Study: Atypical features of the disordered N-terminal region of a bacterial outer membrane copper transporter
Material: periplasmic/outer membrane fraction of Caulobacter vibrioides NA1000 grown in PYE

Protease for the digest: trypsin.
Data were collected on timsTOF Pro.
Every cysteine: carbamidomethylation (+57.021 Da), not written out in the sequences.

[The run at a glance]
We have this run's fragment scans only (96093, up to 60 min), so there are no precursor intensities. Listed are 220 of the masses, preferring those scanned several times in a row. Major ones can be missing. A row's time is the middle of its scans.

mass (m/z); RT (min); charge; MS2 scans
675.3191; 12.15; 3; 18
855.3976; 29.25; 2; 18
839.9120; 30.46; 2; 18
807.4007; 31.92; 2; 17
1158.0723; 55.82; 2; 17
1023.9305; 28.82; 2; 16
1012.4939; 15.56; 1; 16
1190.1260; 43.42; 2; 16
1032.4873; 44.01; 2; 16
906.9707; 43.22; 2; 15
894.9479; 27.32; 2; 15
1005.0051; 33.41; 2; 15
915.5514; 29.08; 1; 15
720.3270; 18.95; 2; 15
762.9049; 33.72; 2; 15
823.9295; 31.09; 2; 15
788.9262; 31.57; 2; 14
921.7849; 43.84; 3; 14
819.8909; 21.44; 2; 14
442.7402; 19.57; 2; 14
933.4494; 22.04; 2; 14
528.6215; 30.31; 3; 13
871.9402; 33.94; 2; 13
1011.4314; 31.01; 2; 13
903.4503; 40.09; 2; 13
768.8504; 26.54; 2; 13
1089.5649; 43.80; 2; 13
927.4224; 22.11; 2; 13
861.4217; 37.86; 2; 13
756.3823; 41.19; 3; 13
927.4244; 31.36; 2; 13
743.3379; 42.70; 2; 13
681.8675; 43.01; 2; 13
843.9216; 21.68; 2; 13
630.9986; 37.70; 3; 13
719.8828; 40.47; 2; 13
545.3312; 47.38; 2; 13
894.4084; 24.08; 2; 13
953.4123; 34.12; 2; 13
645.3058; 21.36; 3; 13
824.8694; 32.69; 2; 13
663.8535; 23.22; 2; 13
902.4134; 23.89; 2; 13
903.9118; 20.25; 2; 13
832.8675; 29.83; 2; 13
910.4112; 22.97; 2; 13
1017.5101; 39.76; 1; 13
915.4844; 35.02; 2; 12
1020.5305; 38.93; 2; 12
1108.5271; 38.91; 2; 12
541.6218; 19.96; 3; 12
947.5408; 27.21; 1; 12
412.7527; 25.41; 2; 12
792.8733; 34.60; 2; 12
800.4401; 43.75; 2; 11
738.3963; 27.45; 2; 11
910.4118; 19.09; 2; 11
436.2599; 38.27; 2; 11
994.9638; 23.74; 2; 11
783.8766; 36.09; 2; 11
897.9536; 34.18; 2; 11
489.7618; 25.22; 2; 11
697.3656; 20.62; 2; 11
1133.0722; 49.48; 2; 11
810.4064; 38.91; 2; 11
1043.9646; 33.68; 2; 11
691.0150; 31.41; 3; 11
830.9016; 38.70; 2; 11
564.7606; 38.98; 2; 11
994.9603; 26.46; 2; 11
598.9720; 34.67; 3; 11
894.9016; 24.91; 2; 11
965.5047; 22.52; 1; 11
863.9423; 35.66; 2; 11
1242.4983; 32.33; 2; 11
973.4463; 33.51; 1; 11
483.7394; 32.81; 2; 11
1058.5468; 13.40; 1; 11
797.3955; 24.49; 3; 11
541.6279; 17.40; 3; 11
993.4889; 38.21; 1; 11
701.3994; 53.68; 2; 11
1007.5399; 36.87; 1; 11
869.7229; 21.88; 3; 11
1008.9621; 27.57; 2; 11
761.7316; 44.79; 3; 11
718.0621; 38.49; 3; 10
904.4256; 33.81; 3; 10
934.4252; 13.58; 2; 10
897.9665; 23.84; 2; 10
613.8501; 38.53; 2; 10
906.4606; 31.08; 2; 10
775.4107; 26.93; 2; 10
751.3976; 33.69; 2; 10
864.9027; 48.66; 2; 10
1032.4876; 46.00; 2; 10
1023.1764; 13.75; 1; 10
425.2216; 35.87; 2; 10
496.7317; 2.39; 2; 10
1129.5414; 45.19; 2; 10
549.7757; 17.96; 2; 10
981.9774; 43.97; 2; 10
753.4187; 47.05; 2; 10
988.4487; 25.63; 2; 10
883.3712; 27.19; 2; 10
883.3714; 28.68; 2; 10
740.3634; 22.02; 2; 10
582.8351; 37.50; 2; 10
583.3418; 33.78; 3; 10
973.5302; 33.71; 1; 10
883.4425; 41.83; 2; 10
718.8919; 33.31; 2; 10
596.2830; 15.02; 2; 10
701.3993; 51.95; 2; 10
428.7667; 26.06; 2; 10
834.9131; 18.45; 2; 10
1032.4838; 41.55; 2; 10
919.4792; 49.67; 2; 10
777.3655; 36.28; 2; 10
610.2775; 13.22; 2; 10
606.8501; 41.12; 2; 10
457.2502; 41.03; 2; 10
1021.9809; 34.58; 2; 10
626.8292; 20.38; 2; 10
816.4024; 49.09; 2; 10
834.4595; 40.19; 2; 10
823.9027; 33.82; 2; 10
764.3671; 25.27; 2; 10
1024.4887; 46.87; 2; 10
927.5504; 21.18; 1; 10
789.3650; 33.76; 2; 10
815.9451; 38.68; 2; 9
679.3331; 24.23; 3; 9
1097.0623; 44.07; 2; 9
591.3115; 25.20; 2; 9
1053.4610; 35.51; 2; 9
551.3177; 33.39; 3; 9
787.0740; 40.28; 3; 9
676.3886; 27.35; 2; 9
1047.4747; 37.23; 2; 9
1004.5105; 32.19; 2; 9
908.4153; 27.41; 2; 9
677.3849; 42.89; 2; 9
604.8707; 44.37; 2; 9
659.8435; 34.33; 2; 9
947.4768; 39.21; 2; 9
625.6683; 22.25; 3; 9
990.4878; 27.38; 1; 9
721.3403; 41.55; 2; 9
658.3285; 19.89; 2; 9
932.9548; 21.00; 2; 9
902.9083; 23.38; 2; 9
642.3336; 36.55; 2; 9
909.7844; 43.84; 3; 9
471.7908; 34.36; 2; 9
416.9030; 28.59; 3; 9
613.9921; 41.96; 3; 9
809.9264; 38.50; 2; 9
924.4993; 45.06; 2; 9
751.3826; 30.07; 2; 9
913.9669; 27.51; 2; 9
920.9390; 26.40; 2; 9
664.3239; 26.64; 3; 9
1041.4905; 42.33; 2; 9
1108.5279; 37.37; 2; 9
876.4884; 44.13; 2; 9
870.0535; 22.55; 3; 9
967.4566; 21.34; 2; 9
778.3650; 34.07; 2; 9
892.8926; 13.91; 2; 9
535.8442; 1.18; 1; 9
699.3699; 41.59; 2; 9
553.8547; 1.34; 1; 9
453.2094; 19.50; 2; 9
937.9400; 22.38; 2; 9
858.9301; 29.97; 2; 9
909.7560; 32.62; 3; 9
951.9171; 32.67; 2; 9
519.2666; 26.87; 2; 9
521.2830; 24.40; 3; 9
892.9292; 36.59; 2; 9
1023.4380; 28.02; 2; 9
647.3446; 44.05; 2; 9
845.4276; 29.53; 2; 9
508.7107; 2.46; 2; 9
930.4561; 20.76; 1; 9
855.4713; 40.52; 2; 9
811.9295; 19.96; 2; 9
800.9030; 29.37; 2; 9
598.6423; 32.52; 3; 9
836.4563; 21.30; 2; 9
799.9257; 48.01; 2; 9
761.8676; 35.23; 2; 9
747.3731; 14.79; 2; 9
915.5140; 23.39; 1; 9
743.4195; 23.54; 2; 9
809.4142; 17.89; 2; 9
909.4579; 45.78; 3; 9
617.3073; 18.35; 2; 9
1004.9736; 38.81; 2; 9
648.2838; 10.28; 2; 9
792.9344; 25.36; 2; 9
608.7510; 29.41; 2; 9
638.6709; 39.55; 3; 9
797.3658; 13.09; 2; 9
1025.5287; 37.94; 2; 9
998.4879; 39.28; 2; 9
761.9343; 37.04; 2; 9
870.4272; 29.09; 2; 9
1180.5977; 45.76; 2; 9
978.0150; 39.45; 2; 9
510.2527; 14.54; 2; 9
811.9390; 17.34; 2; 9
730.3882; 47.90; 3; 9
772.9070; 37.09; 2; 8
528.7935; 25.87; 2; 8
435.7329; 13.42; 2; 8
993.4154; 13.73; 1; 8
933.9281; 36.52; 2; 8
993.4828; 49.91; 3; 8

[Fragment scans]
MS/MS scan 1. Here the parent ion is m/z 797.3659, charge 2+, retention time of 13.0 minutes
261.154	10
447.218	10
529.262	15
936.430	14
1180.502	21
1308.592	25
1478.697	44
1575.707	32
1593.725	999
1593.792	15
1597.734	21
Potential peptides:
#1 DGLKDESSSEVADNK, probability 0.90
Peaks accounted for: 1593.725 [precursor], 1478.697 [y14], 1308.592 [y12], 1180.502 [y11], 529.262 [b5], 936.430 [y9], 447.218 [y4], 261.154 [y2]

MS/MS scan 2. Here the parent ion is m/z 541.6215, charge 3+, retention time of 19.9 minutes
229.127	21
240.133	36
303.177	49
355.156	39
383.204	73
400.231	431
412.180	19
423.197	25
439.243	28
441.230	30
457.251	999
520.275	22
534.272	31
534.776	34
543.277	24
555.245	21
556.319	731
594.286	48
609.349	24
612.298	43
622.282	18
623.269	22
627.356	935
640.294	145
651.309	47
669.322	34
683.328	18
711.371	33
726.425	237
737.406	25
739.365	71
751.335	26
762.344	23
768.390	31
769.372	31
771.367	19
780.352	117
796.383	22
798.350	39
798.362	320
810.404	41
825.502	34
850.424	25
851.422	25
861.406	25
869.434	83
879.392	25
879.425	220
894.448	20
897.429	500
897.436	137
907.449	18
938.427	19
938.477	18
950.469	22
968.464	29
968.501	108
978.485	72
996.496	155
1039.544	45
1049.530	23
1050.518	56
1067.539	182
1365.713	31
Potential peptides:
#1 EKPQEGEVVAVGPGAR, probability 0.99
Peaks accounted for: 457.251 [y5], 627.356 [y7], 556.319 [y6], 897.429 [b8], 400.231 [y4], 798.362 [b7], 726.425 [y8], 879.425 [b8-18], 1067.539 [b10], 996.496 [b9], 640.294 [internal PQEGEV], 780.352 [b7-18], 968.501 [a9], 869.434 [a8], 383.204 [y4-17], 978.485 [b9-18], 1050.518 [b10-17], 303.177 [y3], 594.286 [b5-18], 651.309 [b6-18], 1039.544 [a10], 612.298 [b5], 240.133 [b2-18], 669.322 [b6], 534.776 [b10^2+ iso1], 534.272 [b10^2+], 1365.713 [y14], 1049.530 [b10-18], 229.127 [y5^2+], 412.180 [internal PQEG]

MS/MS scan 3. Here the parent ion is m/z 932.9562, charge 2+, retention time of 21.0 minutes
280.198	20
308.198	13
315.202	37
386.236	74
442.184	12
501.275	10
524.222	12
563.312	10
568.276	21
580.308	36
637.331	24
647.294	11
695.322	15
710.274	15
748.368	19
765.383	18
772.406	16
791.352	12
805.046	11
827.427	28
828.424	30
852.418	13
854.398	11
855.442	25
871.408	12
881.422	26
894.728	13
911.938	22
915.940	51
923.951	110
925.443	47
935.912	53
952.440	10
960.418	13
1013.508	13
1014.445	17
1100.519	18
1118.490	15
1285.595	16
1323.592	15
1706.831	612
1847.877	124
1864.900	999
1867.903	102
Potential peptides:
#1 GTPPLNGQSADGPTADAPAK, probability 0.90
Peaks accounted for: 1864.900 [precursor], 1706.831 [y18], 923.951 [precursor-18^2+], 386.236 [y4], 925.443 [y10-17], 315.202 [y3], 580.308 [b6], 828.424 [y9 iso1], 827.427 [y9], 637.331 [b7], 748.368 [b8-17], 1100.519 [y12], 765.383 [b8], 1285.595 [y14], 852.418 [b9], 308.198 [internal PPL], 1013.508 [y11], 501.275 [y5]

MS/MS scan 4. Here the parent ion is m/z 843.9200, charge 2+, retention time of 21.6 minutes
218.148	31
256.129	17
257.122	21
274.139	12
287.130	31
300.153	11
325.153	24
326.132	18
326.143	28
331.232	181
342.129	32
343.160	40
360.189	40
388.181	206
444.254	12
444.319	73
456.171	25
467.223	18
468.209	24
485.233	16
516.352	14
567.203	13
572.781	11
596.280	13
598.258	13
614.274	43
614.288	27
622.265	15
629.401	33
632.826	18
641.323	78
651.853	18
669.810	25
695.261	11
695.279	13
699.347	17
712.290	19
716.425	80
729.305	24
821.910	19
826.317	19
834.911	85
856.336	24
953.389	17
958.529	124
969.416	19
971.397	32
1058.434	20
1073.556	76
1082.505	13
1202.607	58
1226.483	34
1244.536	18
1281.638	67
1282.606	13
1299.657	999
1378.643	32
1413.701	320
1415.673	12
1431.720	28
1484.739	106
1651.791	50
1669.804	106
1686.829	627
Potential peptides:
#1 TTANPEDNQSNAILAK, probability 0.99
Peaks accounted for: 1299.657 [y12], 1686.829 [precursor], 1413.701 [y13], 388.181 [b4], 331.232 [y3], 958.529 [y9], 1484.739 [y14], 834.911 [precursor-18^2+], 716.425 [y7], 641.323 [y12-18^2+], 1073.556 [y10], 444.319 [y4], 1281.638 [y12-18], 1202.607 [y11], 614.274 [b6], 360.189 [a4], 1226.483 [b12-17], 629.401 [y6], 971.397 [b9], 342.129 [internal PED], 218.148 [y2], 456.171 [internal NPED], 468.209 [b5-17], 729.305 [b7], 1058.434 [b10], 712.290 [b7-17], 826.317 [b8-17], 467.223 [b5-18], 256.129 [b3-18], 953.389 [b9-18], 485.233 [b5], 1282.606 [y12-17], 274.139 [b3]

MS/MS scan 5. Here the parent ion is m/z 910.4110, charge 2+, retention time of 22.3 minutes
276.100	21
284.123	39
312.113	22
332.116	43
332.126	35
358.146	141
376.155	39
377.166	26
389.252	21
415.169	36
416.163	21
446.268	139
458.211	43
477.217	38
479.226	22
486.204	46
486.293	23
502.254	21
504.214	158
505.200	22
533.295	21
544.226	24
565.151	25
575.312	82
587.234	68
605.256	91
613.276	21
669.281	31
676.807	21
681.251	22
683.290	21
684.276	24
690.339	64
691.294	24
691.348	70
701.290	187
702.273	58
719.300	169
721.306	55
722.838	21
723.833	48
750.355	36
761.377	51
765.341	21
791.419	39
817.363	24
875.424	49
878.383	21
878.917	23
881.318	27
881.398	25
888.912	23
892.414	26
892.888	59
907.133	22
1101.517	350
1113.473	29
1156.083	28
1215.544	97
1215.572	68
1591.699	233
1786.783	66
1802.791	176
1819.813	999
Potential peptides:
#1 EVM(+15.99)GATNPENADEGTIR, probability 0.99
Peaks accounted for: 1819.813 [precursor], 1101.517 [y10], 1591.699 [y15], 701.290 [b7-18], 719.300 [b7], 504.214 [b5], 358.146 [b3-18], 446.268 [y4], 605.256 [b6], 575.312 [y5], 1215.572 [y11], 690.339 [y6], 702.273 [b7-17], 761.377 [y7], 875.424 [y8], 486.204 [b5-18], 376.155 [b3], 415.169 [b4-18], 1113.473 [b11-17], 881.398 [b9-64], 389.252 [y3], 722.838 [y14^2+], 276.100 [internal M(+15.99)GA]

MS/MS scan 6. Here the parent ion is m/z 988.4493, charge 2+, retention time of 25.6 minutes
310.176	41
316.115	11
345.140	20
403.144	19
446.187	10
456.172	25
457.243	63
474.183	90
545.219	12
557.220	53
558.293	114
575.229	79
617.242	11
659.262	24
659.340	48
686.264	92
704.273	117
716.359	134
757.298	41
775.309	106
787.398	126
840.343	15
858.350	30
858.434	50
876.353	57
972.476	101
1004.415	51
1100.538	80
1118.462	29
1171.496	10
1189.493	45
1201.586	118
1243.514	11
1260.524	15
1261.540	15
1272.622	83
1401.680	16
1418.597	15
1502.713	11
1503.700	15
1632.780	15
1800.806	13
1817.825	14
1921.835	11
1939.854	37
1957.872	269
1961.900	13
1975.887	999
Potential peptides:
#1 ASDAETEATQNAAGTTFYK, probability 0.99
Peaks accounted for: 1975.887 [precursor], 716.359 [y6], 787.398 [y7], 1201.586 [y11], 704.273 [b7], 558.293 [y4], 775.309 [b8], 972.476 [y9], 686.264 [b7-18], 474.183 [b5], 1272.622 [y12], 1100.538 [y10], 575.229 [b6], 457.243 [y3], 876.353 [b9], 557.220 [b6-18], 1004.415 [b10], 858.434 [y8], 659.340 [y5], 1189.493 [b12], 310.176 [y2], 757.298 [b8-18], 858.350 [b9-18], 1118.462 [b11], 456.172 [b5-18], 345.140 [b4], 403.144 [internal SDAE], 1260.524 [b13], 1418.597 [b15], 1817.825 [y17], 1800.806 [y17-17], 1502.713 [y14], 1243.514 [b13-17], 316.115 [internal DAE], 446.187 [a5], 1171.496 [b12-18]

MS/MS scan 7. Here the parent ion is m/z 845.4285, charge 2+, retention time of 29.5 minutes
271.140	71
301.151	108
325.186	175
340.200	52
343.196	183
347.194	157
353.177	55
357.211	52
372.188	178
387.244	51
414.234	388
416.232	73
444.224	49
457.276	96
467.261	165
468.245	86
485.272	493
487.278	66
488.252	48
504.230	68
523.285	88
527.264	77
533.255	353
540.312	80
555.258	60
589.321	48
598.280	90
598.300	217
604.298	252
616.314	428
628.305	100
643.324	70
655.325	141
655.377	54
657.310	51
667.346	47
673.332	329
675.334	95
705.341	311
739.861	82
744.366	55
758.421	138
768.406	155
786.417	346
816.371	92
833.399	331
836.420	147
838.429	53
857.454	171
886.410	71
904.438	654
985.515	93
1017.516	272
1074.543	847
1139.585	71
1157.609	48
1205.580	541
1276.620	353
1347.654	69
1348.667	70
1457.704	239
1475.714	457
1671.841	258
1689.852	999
Potential peptides:
#1 LTQAAMGIAQTAGEEAK, probability 0.99
Peaks accounted for: 1689.852 [precursor], 1074.543 [y11], 904.438 [y9], 1205.580 [y12], 485.272 [b5], 1475.714 [y15], 616.314 [b6], 414.234 [b4], 1276.620 [y13], 533.255 [y5], 786.417 [b8], 833.399 [y8], 673.332 [b7], 705.341 [y7], 1017.516 [y10], 604.298 [y6], 1457.704 [y15-18], 598.300 [b6-18], 343.196 [b3], 372.188 [internal TQAA], 325.186 [b3-18], 857.454 [b9], 467.261 [b5-18], 347.194 [y3], 768.406 [b8-18], 836.420 [precursor-18^2+], 655.325 [b7-18], 758.421 [a8], 301.151 [internal TQA], 457.276 [a5], 985.515 [b10], 816.371 [y8-17], 468.245 [b5-17], 1139.585 [b12-18], 271.140 [internal QAA], 1348.667 [y14 iso1], 1347.654 [y14], 1157.609 [b12]

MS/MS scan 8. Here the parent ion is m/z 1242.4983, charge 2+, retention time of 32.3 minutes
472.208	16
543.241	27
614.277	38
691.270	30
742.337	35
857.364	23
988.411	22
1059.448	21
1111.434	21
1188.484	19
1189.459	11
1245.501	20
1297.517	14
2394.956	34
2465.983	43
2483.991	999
Potential peptides:
#1 AAEAEAAQDMAEGGAGSFEGDHYEA, probability 0.99
Peaks accounted for: 2483.991 [precursor], 614.277 [b7], 742.337 [b8], 2394.956 [b24], 691.270 [y6], 543.241 [b6], 857.364 [b9], 988.411 [b10], 1111.434 [y10], 1059.448 [b11], 1245.501 [b13], 1188.484 [b12], 472.208 [b5], 1189.459 [b24-17^2+]

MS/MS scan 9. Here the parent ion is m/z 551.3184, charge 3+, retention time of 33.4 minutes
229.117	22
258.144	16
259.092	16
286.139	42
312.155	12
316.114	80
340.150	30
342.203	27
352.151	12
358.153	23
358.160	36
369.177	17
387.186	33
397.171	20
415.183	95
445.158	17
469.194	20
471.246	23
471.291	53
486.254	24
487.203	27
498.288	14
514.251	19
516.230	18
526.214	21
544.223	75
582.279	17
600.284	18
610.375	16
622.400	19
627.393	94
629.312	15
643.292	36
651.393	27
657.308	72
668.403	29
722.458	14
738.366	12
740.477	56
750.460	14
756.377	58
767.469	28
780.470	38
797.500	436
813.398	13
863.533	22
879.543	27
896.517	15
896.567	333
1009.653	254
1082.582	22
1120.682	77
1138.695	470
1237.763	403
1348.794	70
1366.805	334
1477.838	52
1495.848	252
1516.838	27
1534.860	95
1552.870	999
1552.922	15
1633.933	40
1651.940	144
Potential peptides:
#1 VGEEVEIVGIRPVQK, probability 0.99
Peaks accounted for: 1552.870 [y14], 1138.695 [y10], 797.500 [y7], 1237.763 [y11], 1366.805 [y12], 896.567 [y8], 1009.653 [y9], 1495.848 [y13], 1651.940 [precursor], 1534.860 [y14-18], 415.183 [b4], 627.393 [y5], 316.114 [internal GEE], 1120.682 [y10-18], 1348.794 [y12-18], 756.377 [b7], 740.477 [y6], 471.291 [y4], 1477.838 [y13-18], 286.139 [b3], 780.470 [y7-17], 358.160 [internal EEV], 643.292 [b6], 387.186 [a4], 340.150 [internal EEV-18], 879.543 [y8-17], 342.203 [internal VEI], 487.203 [internal EEVE], 486.254 [a5], 471.246 [internal EVEI], 229.117 [internal EV], 397.171 [b4-18], 514.251 [b5], 259.092 [internal EE], 258.144 [a3], 738.366 [b7-18]

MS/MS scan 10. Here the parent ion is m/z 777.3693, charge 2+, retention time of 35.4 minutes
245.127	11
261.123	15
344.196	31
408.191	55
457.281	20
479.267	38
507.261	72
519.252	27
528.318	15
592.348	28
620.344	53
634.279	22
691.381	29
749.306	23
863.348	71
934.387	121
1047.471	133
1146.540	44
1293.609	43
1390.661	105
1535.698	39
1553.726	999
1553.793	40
Potential peptides:
#1 YPFVLANDDTQDR, probability 0.99
Peaks accounted for: 1553.726 [precursor], 1047.471 [y9], 934.387 [y8], 1390.661 [y12], 507.261 [b4], 863.348 [y7], 408.191 [b3], 620.344 [b5], 1146.540 [y10], 1293.609 [y11], 479.267 [a4], 344.196 [internal PFV], 691.381 [b6], 592.348 [a5], 519.252 [y4], 749.306 [y6], 634.279 [y5], 457.281 [internal PFVL], 261.123 [b2], 528.318 [internal PFVLA]

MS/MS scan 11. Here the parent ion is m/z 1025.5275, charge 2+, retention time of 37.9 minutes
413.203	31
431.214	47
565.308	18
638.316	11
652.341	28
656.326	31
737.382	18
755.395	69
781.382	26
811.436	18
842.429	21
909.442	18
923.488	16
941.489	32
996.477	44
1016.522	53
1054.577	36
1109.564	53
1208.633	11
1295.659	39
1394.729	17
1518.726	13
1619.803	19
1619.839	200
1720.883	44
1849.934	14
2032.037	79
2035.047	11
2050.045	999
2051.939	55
Potential peptides:
#1 LSETPGAVSVISQESYINR, probability 0.99
Peaks accounted for: 2050.045 [precursor], 1619.839 [y15], 755.395 [b8], 1016.522 [precursor-18^2+], 1109.564 [y9], 431.214 [b4], 996.477 [y8], 1720.883 [y16], 1295.659 [y11], 1054.577 [b11], 941.489 [b10], 413.203 [b4-18], 656.326 [b7], 652.341 [y5], 781.382 [y6], 842.429 [b9], 909.442 [y7], 565.308 [y4], 737.382 [b8-18], 1394.729 [y12], 923.488 [b10-18], 1849.934 [y17], 1208.633 [y10], 638.316 [b7-18]

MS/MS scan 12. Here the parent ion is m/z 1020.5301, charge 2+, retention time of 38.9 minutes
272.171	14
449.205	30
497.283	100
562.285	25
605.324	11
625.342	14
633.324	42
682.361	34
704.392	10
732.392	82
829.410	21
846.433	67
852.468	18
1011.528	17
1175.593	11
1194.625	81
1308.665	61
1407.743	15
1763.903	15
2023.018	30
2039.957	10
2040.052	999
Potential peptides:
#1 YLGDLAVNPSGTGLGQPGAPR, probability 0.99
Peaks accounted for: 2040.052 [precursor], 497.283 [y5], 732.392 [b7], 1194.625 [y13], 846.433 [b8], 1308.665 [y14], 633.324 [b6], 682.361 [y7], 449.205 [b4], 562.285 [b5], 829.410 [b8-17], 852.468 [y9], 1011.528 [precursor-18^2+], 1407.743 [y15], 1763.903 [y19], 625.342 [y6], 272.171 [y2]

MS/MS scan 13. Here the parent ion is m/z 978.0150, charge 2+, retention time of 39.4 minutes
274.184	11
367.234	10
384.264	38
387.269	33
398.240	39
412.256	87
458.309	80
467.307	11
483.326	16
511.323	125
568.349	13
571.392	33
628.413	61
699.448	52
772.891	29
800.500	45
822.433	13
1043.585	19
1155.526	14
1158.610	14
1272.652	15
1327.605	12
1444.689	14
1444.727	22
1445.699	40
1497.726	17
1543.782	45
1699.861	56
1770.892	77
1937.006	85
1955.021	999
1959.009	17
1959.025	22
Potential peptides:
#1 ALAGVVGDNDDQTAGIAIVR, probability 0.99
Peaks accounted for: 1955.021 [precursor], 511.323 [b6], 412.256 [b5], 458.309 [y4], 1770.892 [y18], 628.413 [y6], 1699.861 [y17], 699.448 [y7], 800.500 [y8], 1543.782 [y15], 571.392 [y5], 387.269 [y3], 1043.585 [y10], 1497.726 [b16], 483.326 [a6], 1272.652 [y12], 1158.610 [y11], 1155.526 [b12], 1444.689 [y14], 568.349 [b7], 1327.605 [b14], 274.184 [y2]

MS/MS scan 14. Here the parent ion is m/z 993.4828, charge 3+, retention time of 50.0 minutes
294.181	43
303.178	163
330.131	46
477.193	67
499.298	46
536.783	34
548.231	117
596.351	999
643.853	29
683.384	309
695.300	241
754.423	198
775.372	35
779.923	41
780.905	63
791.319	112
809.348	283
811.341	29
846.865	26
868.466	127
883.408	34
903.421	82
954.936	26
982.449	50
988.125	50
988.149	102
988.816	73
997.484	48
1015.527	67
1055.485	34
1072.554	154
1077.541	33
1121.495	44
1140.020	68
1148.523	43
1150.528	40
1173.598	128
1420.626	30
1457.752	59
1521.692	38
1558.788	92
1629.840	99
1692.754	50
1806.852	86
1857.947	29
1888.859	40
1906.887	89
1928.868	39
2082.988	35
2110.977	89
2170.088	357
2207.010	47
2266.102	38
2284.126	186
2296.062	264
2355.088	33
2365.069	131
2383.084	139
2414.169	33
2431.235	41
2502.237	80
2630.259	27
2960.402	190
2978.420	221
Potential peptides:
#1 AEEFAFNPSQDLATGNLTGFNASPPVAGR, probability 0.99
Peaks accounted for: 596.351 [y6], 2170.088 [y22], 683.384 [y7], 809.348 [b7], 2296.062 [b22], 695.300 [b6], 2978.420 [precursor], 754.423 [y8], 2284.126 [y23], 303.178 [y3], 1072.554 [y11], 2383.084 [b23], 2365.069 [b23-18], 1173.598 [y12], 868.466 [y9], 548.231 [b5], 1629.840 [y17], 1558.788 [y16], 2110.977 [b20], 1906.887 [b18], 2502.237 [y25], 477.193 [b4], 1015.527 [y10], 1457.752 [y15], 1692.754 [b16], 2207.010 [b21-18], 499.298 [y5], 330.131 [b3], 1121.495 [b10], 294.181 [internal PPV], 2431.235 [y24], 1888.859 [b18-18], 2266.102 [y23-18], 1521.692 [b14], 2082.988 [a20], 536.783 [y11^2+], 2355.088 [a23], 2414.169 [y24-17], 1420.626 [b13], 1857.947 [y19], 643.853 [y13^2+]

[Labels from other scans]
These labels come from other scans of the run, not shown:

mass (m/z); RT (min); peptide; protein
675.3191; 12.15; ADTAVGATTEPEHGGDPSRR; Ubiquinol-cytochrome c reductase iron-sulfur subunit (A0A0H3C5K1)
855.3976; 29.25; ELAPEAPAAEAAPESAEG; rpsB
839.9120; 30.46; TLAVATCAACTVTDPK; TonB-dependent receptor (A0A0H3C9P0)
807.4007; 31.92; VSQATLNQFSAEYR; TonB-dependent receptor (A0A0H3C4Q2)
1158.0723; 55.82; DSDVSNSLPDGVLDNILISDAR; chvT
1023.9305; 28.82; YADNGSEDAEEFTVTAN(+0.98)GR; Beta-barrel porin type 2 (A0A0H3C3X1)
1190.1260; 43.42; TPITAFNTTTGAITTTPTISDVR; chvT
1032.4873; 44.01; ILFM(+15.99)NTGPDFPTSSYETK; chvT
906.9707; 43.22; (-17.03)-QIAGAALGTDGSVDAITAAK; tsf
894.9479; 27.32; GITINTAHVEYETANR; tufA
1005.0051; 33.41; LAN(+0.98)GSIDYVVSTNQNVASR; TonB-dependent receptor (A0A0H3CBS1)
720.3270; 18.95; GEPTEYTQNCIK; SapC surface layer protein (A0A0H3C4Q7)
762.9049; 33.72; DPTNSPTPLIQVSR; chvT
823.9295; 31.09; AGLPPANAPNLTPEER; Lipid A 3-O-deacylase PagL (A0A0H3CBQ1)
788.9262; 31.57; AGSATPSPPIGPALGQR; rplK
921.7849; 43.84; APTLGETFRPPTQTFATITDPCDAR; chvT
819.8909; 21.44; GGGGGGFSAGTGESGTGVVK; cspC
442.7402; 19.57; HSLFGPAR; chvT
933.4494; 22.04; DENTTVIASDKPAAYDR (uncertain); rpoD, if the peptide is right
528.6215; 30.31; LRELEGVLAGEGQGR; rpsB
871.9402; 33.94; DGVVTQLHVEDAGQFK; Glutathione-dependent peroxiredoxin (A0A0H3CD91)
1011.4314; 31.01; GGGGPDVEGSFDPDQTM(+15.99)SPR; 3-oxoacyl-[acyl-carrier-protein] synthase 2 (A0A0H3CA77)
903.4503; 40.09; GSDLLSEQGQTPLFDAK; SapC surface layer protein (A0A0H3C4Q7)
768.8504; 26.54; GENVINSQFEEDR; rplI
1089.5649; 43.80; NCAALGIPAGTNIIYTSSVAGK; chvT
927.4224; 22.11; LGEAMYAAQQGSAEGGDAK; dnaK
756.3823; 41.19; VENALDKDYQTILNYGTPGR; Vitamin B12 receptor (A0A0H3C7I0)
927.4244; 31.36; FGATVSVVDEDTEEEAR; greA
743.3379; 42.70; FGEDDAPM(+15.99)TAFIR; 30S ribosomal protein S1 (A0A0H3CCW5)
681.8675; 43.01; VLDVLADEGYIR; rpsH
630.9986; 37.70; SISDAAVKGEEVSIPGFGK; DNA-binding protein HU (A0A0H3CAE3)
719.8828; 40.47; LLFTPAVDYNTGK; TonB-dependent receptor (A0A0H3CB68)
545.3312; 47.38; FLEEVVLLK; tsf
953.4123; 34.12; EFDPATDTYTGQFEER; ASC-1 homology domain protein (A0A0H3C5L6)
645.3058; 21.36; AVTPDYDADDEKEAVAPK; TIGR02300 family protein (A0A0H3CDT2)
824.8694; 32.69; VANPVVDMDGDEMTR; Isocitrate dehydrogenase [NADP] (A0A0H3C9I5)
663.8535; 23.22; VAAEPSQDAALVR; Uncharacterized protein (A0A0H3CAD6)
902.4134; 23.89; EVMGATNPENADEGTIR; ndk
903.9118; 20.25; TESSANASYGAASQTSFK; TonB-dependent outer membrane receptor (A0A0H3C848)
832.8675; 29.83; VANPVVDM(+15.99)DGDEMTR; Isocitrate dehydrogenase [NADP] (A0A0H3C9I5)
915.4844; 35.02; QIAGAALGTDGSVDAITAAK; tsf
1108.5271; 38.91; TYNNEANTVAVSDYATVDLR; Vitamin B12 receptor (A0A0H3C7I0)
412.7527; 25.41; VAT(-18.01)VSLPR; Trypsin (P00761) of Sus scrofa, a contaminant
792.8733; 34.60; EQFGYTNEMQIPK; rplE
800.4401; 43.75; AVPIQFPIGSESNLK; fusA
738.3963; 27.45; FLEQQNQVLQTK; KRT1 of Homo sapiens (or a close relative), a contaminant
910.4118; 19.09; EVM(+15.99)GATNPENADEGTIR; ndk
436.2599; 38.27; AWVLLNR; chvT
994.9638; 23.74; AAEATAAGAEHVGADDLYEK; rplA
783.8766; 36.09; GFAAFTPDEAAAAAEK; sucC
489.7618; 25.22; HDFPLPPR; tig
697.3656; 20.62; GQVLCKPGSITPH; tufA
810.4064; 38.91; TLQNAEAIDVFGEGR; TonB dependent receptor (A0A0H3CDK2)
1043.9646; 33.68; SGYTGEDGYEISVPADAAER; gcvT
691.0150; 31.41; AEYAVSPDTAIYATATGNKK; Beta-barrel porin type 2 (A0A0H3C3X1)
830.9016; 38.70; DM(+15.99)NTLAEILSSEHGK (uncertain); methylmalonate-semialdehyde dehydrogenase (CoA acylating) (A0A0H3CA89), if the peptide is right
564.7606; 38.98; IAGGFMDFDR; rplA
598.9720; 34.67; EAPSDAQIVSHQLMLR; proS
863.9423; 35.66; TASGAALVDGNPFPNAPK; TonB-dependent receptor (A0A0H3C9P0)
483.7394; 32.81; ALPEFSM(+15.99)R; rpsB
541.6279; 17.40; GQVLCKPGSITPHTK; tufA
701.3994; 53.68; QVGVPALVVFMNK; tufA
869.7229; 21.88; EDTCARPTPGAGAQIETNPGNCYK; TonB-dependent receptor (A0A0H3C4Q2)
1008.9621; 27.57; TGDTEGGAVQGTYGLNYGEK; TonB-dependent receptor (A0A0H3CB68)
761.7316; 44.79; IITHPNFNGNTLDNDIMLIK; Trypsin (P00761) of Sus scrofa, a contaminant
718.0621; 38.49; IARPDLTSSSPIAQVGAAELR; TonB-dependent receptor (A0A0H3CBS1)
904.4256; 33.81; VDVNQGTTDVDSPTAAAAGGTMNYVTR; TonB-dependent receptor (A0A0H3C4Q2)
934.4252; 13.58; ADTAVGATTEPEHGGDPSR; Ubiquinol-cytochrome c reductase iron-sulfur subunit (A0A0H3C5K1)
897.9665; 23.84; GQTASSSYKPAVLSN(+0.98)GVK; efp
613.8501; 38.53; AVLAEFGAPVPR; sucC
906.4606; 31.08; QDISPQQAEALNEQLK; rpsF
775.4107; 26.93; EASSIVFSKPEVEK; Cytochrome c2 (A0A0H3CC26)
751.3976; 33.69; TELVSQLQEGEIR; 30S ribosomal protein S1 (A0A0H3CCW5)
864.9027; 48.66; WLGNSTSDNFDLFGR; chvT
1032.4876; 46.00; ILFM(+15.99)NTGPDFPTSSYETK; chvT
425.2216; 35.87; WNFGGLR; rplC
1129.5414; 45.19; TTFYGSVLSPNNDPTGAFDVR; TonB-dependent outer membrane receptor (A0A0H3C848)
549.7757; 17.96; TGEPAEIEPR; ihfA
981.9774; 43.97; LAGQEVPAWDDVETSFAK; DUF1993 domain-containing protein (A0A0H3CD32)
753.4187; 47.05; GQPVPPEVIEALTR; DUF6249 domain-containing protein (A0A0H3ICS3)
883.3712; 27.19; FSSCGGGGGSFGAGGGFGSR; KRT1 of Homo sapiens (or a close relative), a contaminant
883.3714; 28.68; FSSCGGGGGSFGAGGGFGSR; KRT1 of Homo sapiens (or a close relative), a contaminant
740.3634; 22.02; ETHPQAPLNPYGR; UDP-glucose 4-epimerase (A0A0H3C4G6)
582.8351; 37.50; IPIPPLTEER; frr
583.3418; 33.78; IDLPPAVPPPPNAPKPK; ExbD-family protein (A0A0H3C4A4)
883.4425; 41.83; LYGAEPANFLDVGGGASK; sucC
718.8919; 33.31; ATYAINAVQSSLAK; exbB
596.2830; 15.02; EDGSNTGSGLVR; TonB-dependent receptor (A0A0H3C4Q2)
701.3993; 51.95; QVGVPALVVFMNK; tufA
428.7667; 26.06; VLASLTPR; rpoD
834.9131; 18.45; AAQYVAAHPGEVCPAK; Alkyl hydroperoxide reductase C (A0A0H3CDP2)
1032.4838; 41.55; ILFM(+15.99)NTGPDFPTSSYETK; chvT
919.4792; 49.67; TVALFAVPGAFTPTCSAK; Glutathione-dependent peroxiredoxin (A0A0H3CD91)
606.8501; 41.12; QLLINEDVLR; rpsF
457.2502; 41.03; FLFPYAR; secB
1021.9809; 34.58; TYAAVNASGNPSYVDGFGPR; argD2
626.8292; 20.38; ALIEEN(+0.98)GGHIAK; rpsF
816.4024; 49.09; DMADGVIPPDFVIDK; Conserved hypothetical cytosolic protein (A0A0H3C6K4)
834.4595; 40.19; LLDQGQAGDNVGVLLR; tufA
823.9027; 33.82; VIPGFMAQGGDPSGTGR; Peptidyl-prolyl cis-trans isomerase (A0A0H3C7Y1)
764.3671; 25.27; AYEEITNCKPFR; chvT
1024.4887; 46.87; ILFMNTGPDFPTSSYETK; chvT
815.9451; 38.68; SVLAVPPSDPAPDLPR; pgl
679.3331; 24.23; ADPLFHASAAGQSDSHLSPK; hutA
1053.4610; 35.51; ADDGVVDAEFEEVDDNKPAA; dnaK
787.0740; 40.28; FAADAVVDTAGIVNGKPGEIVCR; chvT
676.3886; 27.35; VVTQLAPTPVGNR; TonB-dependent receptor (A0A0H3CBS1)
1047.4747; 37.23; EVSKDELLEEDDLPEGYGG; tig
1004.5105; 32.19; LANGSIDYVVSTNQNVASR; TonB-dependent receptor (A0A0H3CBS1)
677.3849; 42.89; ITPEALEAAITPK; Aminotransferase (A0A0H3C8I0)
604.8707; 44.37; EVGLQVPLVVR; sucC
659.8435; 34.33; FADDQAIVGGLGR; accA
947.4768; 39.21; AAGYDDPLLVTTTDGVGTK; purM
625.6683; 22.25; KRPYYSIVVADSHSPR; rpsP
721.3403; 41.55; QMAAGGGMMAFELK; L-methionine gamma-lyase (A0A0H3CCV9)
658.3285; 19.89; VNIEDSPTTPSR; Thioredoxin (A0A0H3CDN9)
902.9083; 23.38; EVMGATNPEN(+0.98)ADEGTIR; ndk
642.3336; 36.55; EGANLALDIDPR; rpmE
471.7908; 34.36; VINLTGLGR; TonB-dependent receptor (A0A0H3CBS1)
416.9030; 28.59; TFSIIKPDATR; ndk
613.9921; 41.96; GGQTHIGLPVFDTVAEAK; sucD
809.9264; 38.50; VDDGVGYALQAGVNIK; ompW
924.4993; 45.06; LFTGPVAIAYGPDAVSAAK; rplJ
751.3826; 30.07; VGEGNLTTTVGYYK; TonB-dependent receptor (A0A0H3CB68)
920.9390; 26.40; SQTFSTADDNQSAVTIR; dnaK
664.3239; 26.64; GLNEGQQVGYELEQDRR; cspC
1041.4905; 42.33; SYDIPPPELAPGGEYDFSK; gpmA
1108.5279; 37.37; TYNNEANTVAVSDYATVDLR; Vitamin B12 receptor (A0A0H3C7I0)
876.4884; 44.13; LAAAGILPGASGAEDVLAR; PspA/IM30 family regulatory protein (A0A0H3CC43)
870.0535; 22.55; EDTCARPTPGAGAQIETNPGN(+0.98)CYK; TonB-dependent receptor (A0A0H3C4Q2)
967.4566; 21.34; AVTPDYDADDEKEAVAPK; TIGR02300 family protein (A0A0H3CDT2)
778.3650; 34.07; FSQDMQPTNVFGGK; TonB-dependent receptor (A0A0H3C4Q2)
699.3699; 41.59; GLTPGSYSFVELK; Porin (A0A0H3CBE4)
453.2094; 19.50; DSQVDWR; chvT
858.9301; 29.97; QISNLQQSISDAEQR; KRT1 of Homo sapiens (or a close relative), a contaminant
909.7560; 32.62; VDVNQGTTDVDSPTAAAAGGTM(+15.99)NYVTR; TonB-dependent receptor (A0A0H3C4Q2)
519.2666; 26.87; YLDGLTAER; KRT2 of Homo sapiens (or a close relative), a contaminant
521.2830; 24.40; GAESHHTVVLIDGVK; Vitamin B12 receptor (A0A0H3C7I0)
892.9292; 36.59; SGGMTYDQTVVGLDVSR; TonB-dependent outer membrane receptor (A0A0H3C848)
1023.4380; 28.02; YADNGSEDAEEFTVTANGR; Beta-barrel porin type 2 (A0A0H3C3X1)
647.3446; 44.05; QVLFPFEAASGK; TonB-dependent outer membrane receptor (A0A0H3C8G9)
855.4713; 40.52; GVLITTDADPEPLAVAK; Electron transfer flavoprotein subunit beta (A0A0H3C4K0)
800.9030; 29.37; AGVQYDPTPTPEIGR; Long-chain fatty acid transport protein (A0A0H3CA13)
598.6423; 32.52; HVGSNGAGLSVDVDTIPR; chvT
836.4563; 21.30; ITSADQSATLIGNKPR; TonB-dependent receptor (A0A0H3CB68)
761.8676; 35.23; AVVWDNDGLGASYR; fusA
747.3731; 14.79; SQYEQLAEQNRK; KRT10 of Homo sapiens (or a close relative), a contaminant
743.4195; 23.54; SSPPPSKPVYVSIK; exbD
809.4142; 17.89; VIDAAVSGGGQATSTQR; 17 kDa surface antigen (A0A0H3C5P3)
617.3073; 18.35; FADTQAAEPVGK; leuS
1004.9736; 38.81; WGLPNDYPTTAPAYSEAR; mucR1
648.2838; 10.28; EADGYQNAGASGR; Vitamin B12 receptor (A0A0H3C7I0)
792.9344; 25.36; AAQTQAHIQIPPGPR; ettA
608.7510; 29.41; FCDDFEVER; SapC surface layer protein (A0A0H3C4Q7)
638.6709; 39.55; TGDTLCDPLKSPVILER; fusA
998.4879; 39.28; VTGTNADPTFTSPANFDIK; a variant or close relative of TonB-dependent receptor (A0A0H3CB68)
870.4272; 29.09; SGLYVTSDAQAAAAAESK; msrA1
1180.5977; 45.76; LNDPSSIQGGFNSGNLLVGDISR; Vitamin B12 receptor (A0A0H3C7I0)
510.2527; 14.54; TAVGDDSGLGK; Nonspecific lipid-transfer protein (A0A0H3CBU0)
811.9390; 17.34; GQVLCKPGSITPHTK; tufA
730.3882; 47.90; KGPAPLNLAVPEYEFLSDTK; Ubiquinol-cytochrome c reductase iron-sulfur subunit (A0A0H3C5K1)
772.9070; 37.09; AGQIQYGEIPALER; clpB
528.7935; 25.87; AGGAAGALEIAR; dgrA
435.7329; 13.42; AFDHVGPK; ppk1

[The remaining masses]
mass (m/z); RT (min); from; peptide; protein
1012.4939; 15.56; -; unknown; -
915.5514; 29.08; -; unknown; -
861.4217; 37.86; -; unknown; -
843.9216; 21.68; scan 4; TTANPEDNQSNAILAK; hutA
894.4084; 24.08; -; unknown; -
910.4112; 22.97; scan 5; EVM(+15.99)GATNPENADEGTIR; ndk
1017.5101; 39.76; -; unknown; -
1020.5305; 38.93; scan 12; YLGDLAVNPSGTGLGQPGAPR; TonB-dependent receptor (A0A0H3C4Q2)
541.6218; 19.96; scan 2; EKPQEGEVVAVGPGAR; groES
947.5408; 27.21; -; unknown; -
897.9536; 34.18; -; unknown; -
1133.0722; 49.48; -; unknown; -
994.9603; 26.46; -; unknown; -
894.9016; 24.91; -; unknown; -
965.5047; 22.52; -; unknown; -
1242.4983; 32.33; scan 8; AAEAEAAQDMAEGGAGSFEGDHYEA; rplI
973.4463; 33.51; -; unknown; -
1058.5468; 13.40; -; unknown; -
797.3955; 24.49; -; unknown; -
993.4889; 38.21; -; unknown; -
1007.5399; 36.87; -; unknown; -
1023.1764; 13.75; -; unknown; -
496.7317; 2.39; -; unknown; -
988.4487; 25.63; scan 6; ASDAETEATQNAAGTTFYK; TonB-dependent outer membrane receptor (A0A0H3C8S1)
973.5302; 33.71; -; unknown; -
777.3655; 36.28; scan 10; YPFVLANDDTQDR; SapC surface layer protein (A0A0H3C4Q7)
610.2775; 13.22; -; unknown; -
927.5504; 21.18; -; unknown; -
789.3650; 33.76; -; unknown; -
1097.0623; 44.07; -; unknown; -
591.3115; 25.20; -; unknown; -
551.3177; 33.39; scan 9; VGEEVEIVGIRPVQK; tufA
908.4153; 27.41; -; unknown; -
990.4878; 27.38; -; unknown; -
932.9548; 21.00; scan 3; GTPPLNGQSADGPTADAPAK; Uncharacterized protein (A0A0H3C5I4)
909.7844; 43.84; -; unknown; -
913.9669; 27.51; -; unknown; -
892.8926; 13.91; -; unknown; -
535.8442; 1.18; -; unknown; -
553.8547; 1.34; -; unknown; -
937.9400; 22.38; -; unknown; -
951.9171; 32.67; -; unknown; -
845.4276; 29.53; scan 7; LTQAAMGIAQTAGEEAK; BMFP membrane fusogenic protein (A0A0H3C618)
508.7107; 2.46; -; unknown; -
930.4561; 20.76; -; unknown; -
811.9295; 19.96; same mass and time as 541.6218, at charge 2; EKPQEGEVVAVGPGAR; groES
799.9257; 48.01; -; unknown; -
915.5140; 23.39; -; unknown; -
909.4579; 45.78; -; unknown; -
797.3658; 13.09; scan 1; DGLKDESSSEVADNK; tatA
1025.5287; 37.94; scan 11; LSETPGAVSVISQESYINR; TonB dependent receptor (A0A0H3CDK2)
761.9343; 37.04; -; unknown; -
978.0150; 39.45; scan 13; ALAGVVGDNDDQTAGIAIVR; groEL
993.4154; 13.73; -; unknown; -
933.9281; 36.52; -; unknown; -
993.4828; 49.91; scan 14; AEEFAFNPSQDLATGNLTGFNASPPVAGR; TonB-dependent receptor (A0A0H3CBS1)

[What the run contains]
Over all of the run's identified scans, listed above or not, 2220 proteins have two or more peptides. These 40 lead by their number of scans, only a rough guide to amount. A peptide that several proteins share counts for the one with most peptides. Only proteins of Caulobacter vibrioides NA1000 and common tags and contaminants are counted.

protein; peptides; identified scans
Vitamin B12 receptor (CCNA_01826, A0A0H3C7I0); 141; 1008
Elongation factor Tu (tufA, Q99QM0); 97; 889
TonB-dependent outer membrane receptor ChvT (chvT, A0A0H3CCA6); 154; 831
TonB-dependent receptor (CCNA_00210, A0A0H3C4Q2); 114; 557
TonB-dependent receptor (CCNA_02910, A0A0H3CBS1); 107; 501
Elongation factor G (fusA, B8H414); 106; 472
TonB-dependent receptor (CCNA_03248, A0A0H3CB68); 103; 387
Chaperone protein DnaK (dnaK, P20442); 75; 337
TonB-dependent receptor (CCNA_02048, A0A0H3C9P0); 69; 301
Keratin, type II cytoskeletal 1 (KRT1, P04264, Homo sapiens), a common contaminant; 74; 292
Elongation factor Ts (tsf, B8GWS2); 44; 279
Beta-barrel porin type 2 (CCNA_00162, A0A0H3C3X1); 60; 278
Isocitrate dehydrogenase [NADP] (CCNA_02607, A0A0H3C9I5); 54; 269
Trigger factor (tig, B8GX17); 53; 261
30S ribosomal protein S1 (CCNA_03702, A0A0H3CCW5); 51; 234
TonB dependent receptor (CCNA_03615, A0A0H3CDK2); 56; 226
Pyruvate, phosphate dikinase (CCNA_01538, A0A0H3C7L8); 52; 226
Succinate--CoA ligase [ADP-forming] subunit beta (sucC, B8GYZ1); 51; 221
TonB-dependent receptor (CCNA_03023, A0A0H3CAJ6); 69; 217
TonB-dependent outer membrane channel HutA (hutA, A0A0H3CA06); 63; 214
Small ribosomal subunit protein uS2 (rpsB, B8GWS3); 36; 200
TonB-dependent outer membrane receptor (CCNA_01738, A0A0H3C848); 51; 196
Keratin, type I cytoskeletal 10 (KRT10, P13645, Homo sapiens), a common contaminant; 52; 193
TonB-dependent outer membrane receptor (CCNA_01155, A0A0H3C8S1); 57; 187
Small ribosomal subunit protein bS6 (rpsF, B8GVN6); 21; 186
Large ribosomal subunit protein uL5 (rplE, B8H4E6); 26; 180
Nucleoside diphosphate kinase (ndk, B8GW43); 25; 179
Chaperonin GroEL (groEL, B8H163); 40; 178
TonB-dependent outer membrane receptor (CCNA_01034, A0A0H3C8G9); 52; 174
Isoleucine--tRNA ligase (ileS, Q9AAA5); 59; 159
Large ribosomal subunit protein uL1 (rplA, B8H0P3); 32; 159
SapC surface layer protein (CCNA_00215, A0A0H3C4Q7); 38; 157
Serine hydroxymethyltransferase (glyA, Q9A8J6); 32; 157
Alanine--tRNA ligase (alaS, Q9A5C1); 56; 151
Keratin, type II cytoskeletal 2 epidermal (KRT2, P35908, Homo sapiens), a common contaminant; 55; 150
Large ribosomal subunit protein bL9 (rplI, B8GVN4); 26; 150
Aconitate hydratase (acnA, A0A0H3CE29); 51; 147
Small ribosomal subunit protein bS16 (rpsP, B8GVS9); 46; 147
Leucine--tRNA ligase (leuS, B8GW27); 46; 147
Outer membrane protein assembly factor BamA (bamA, A0A0H3C9L0); 53; 143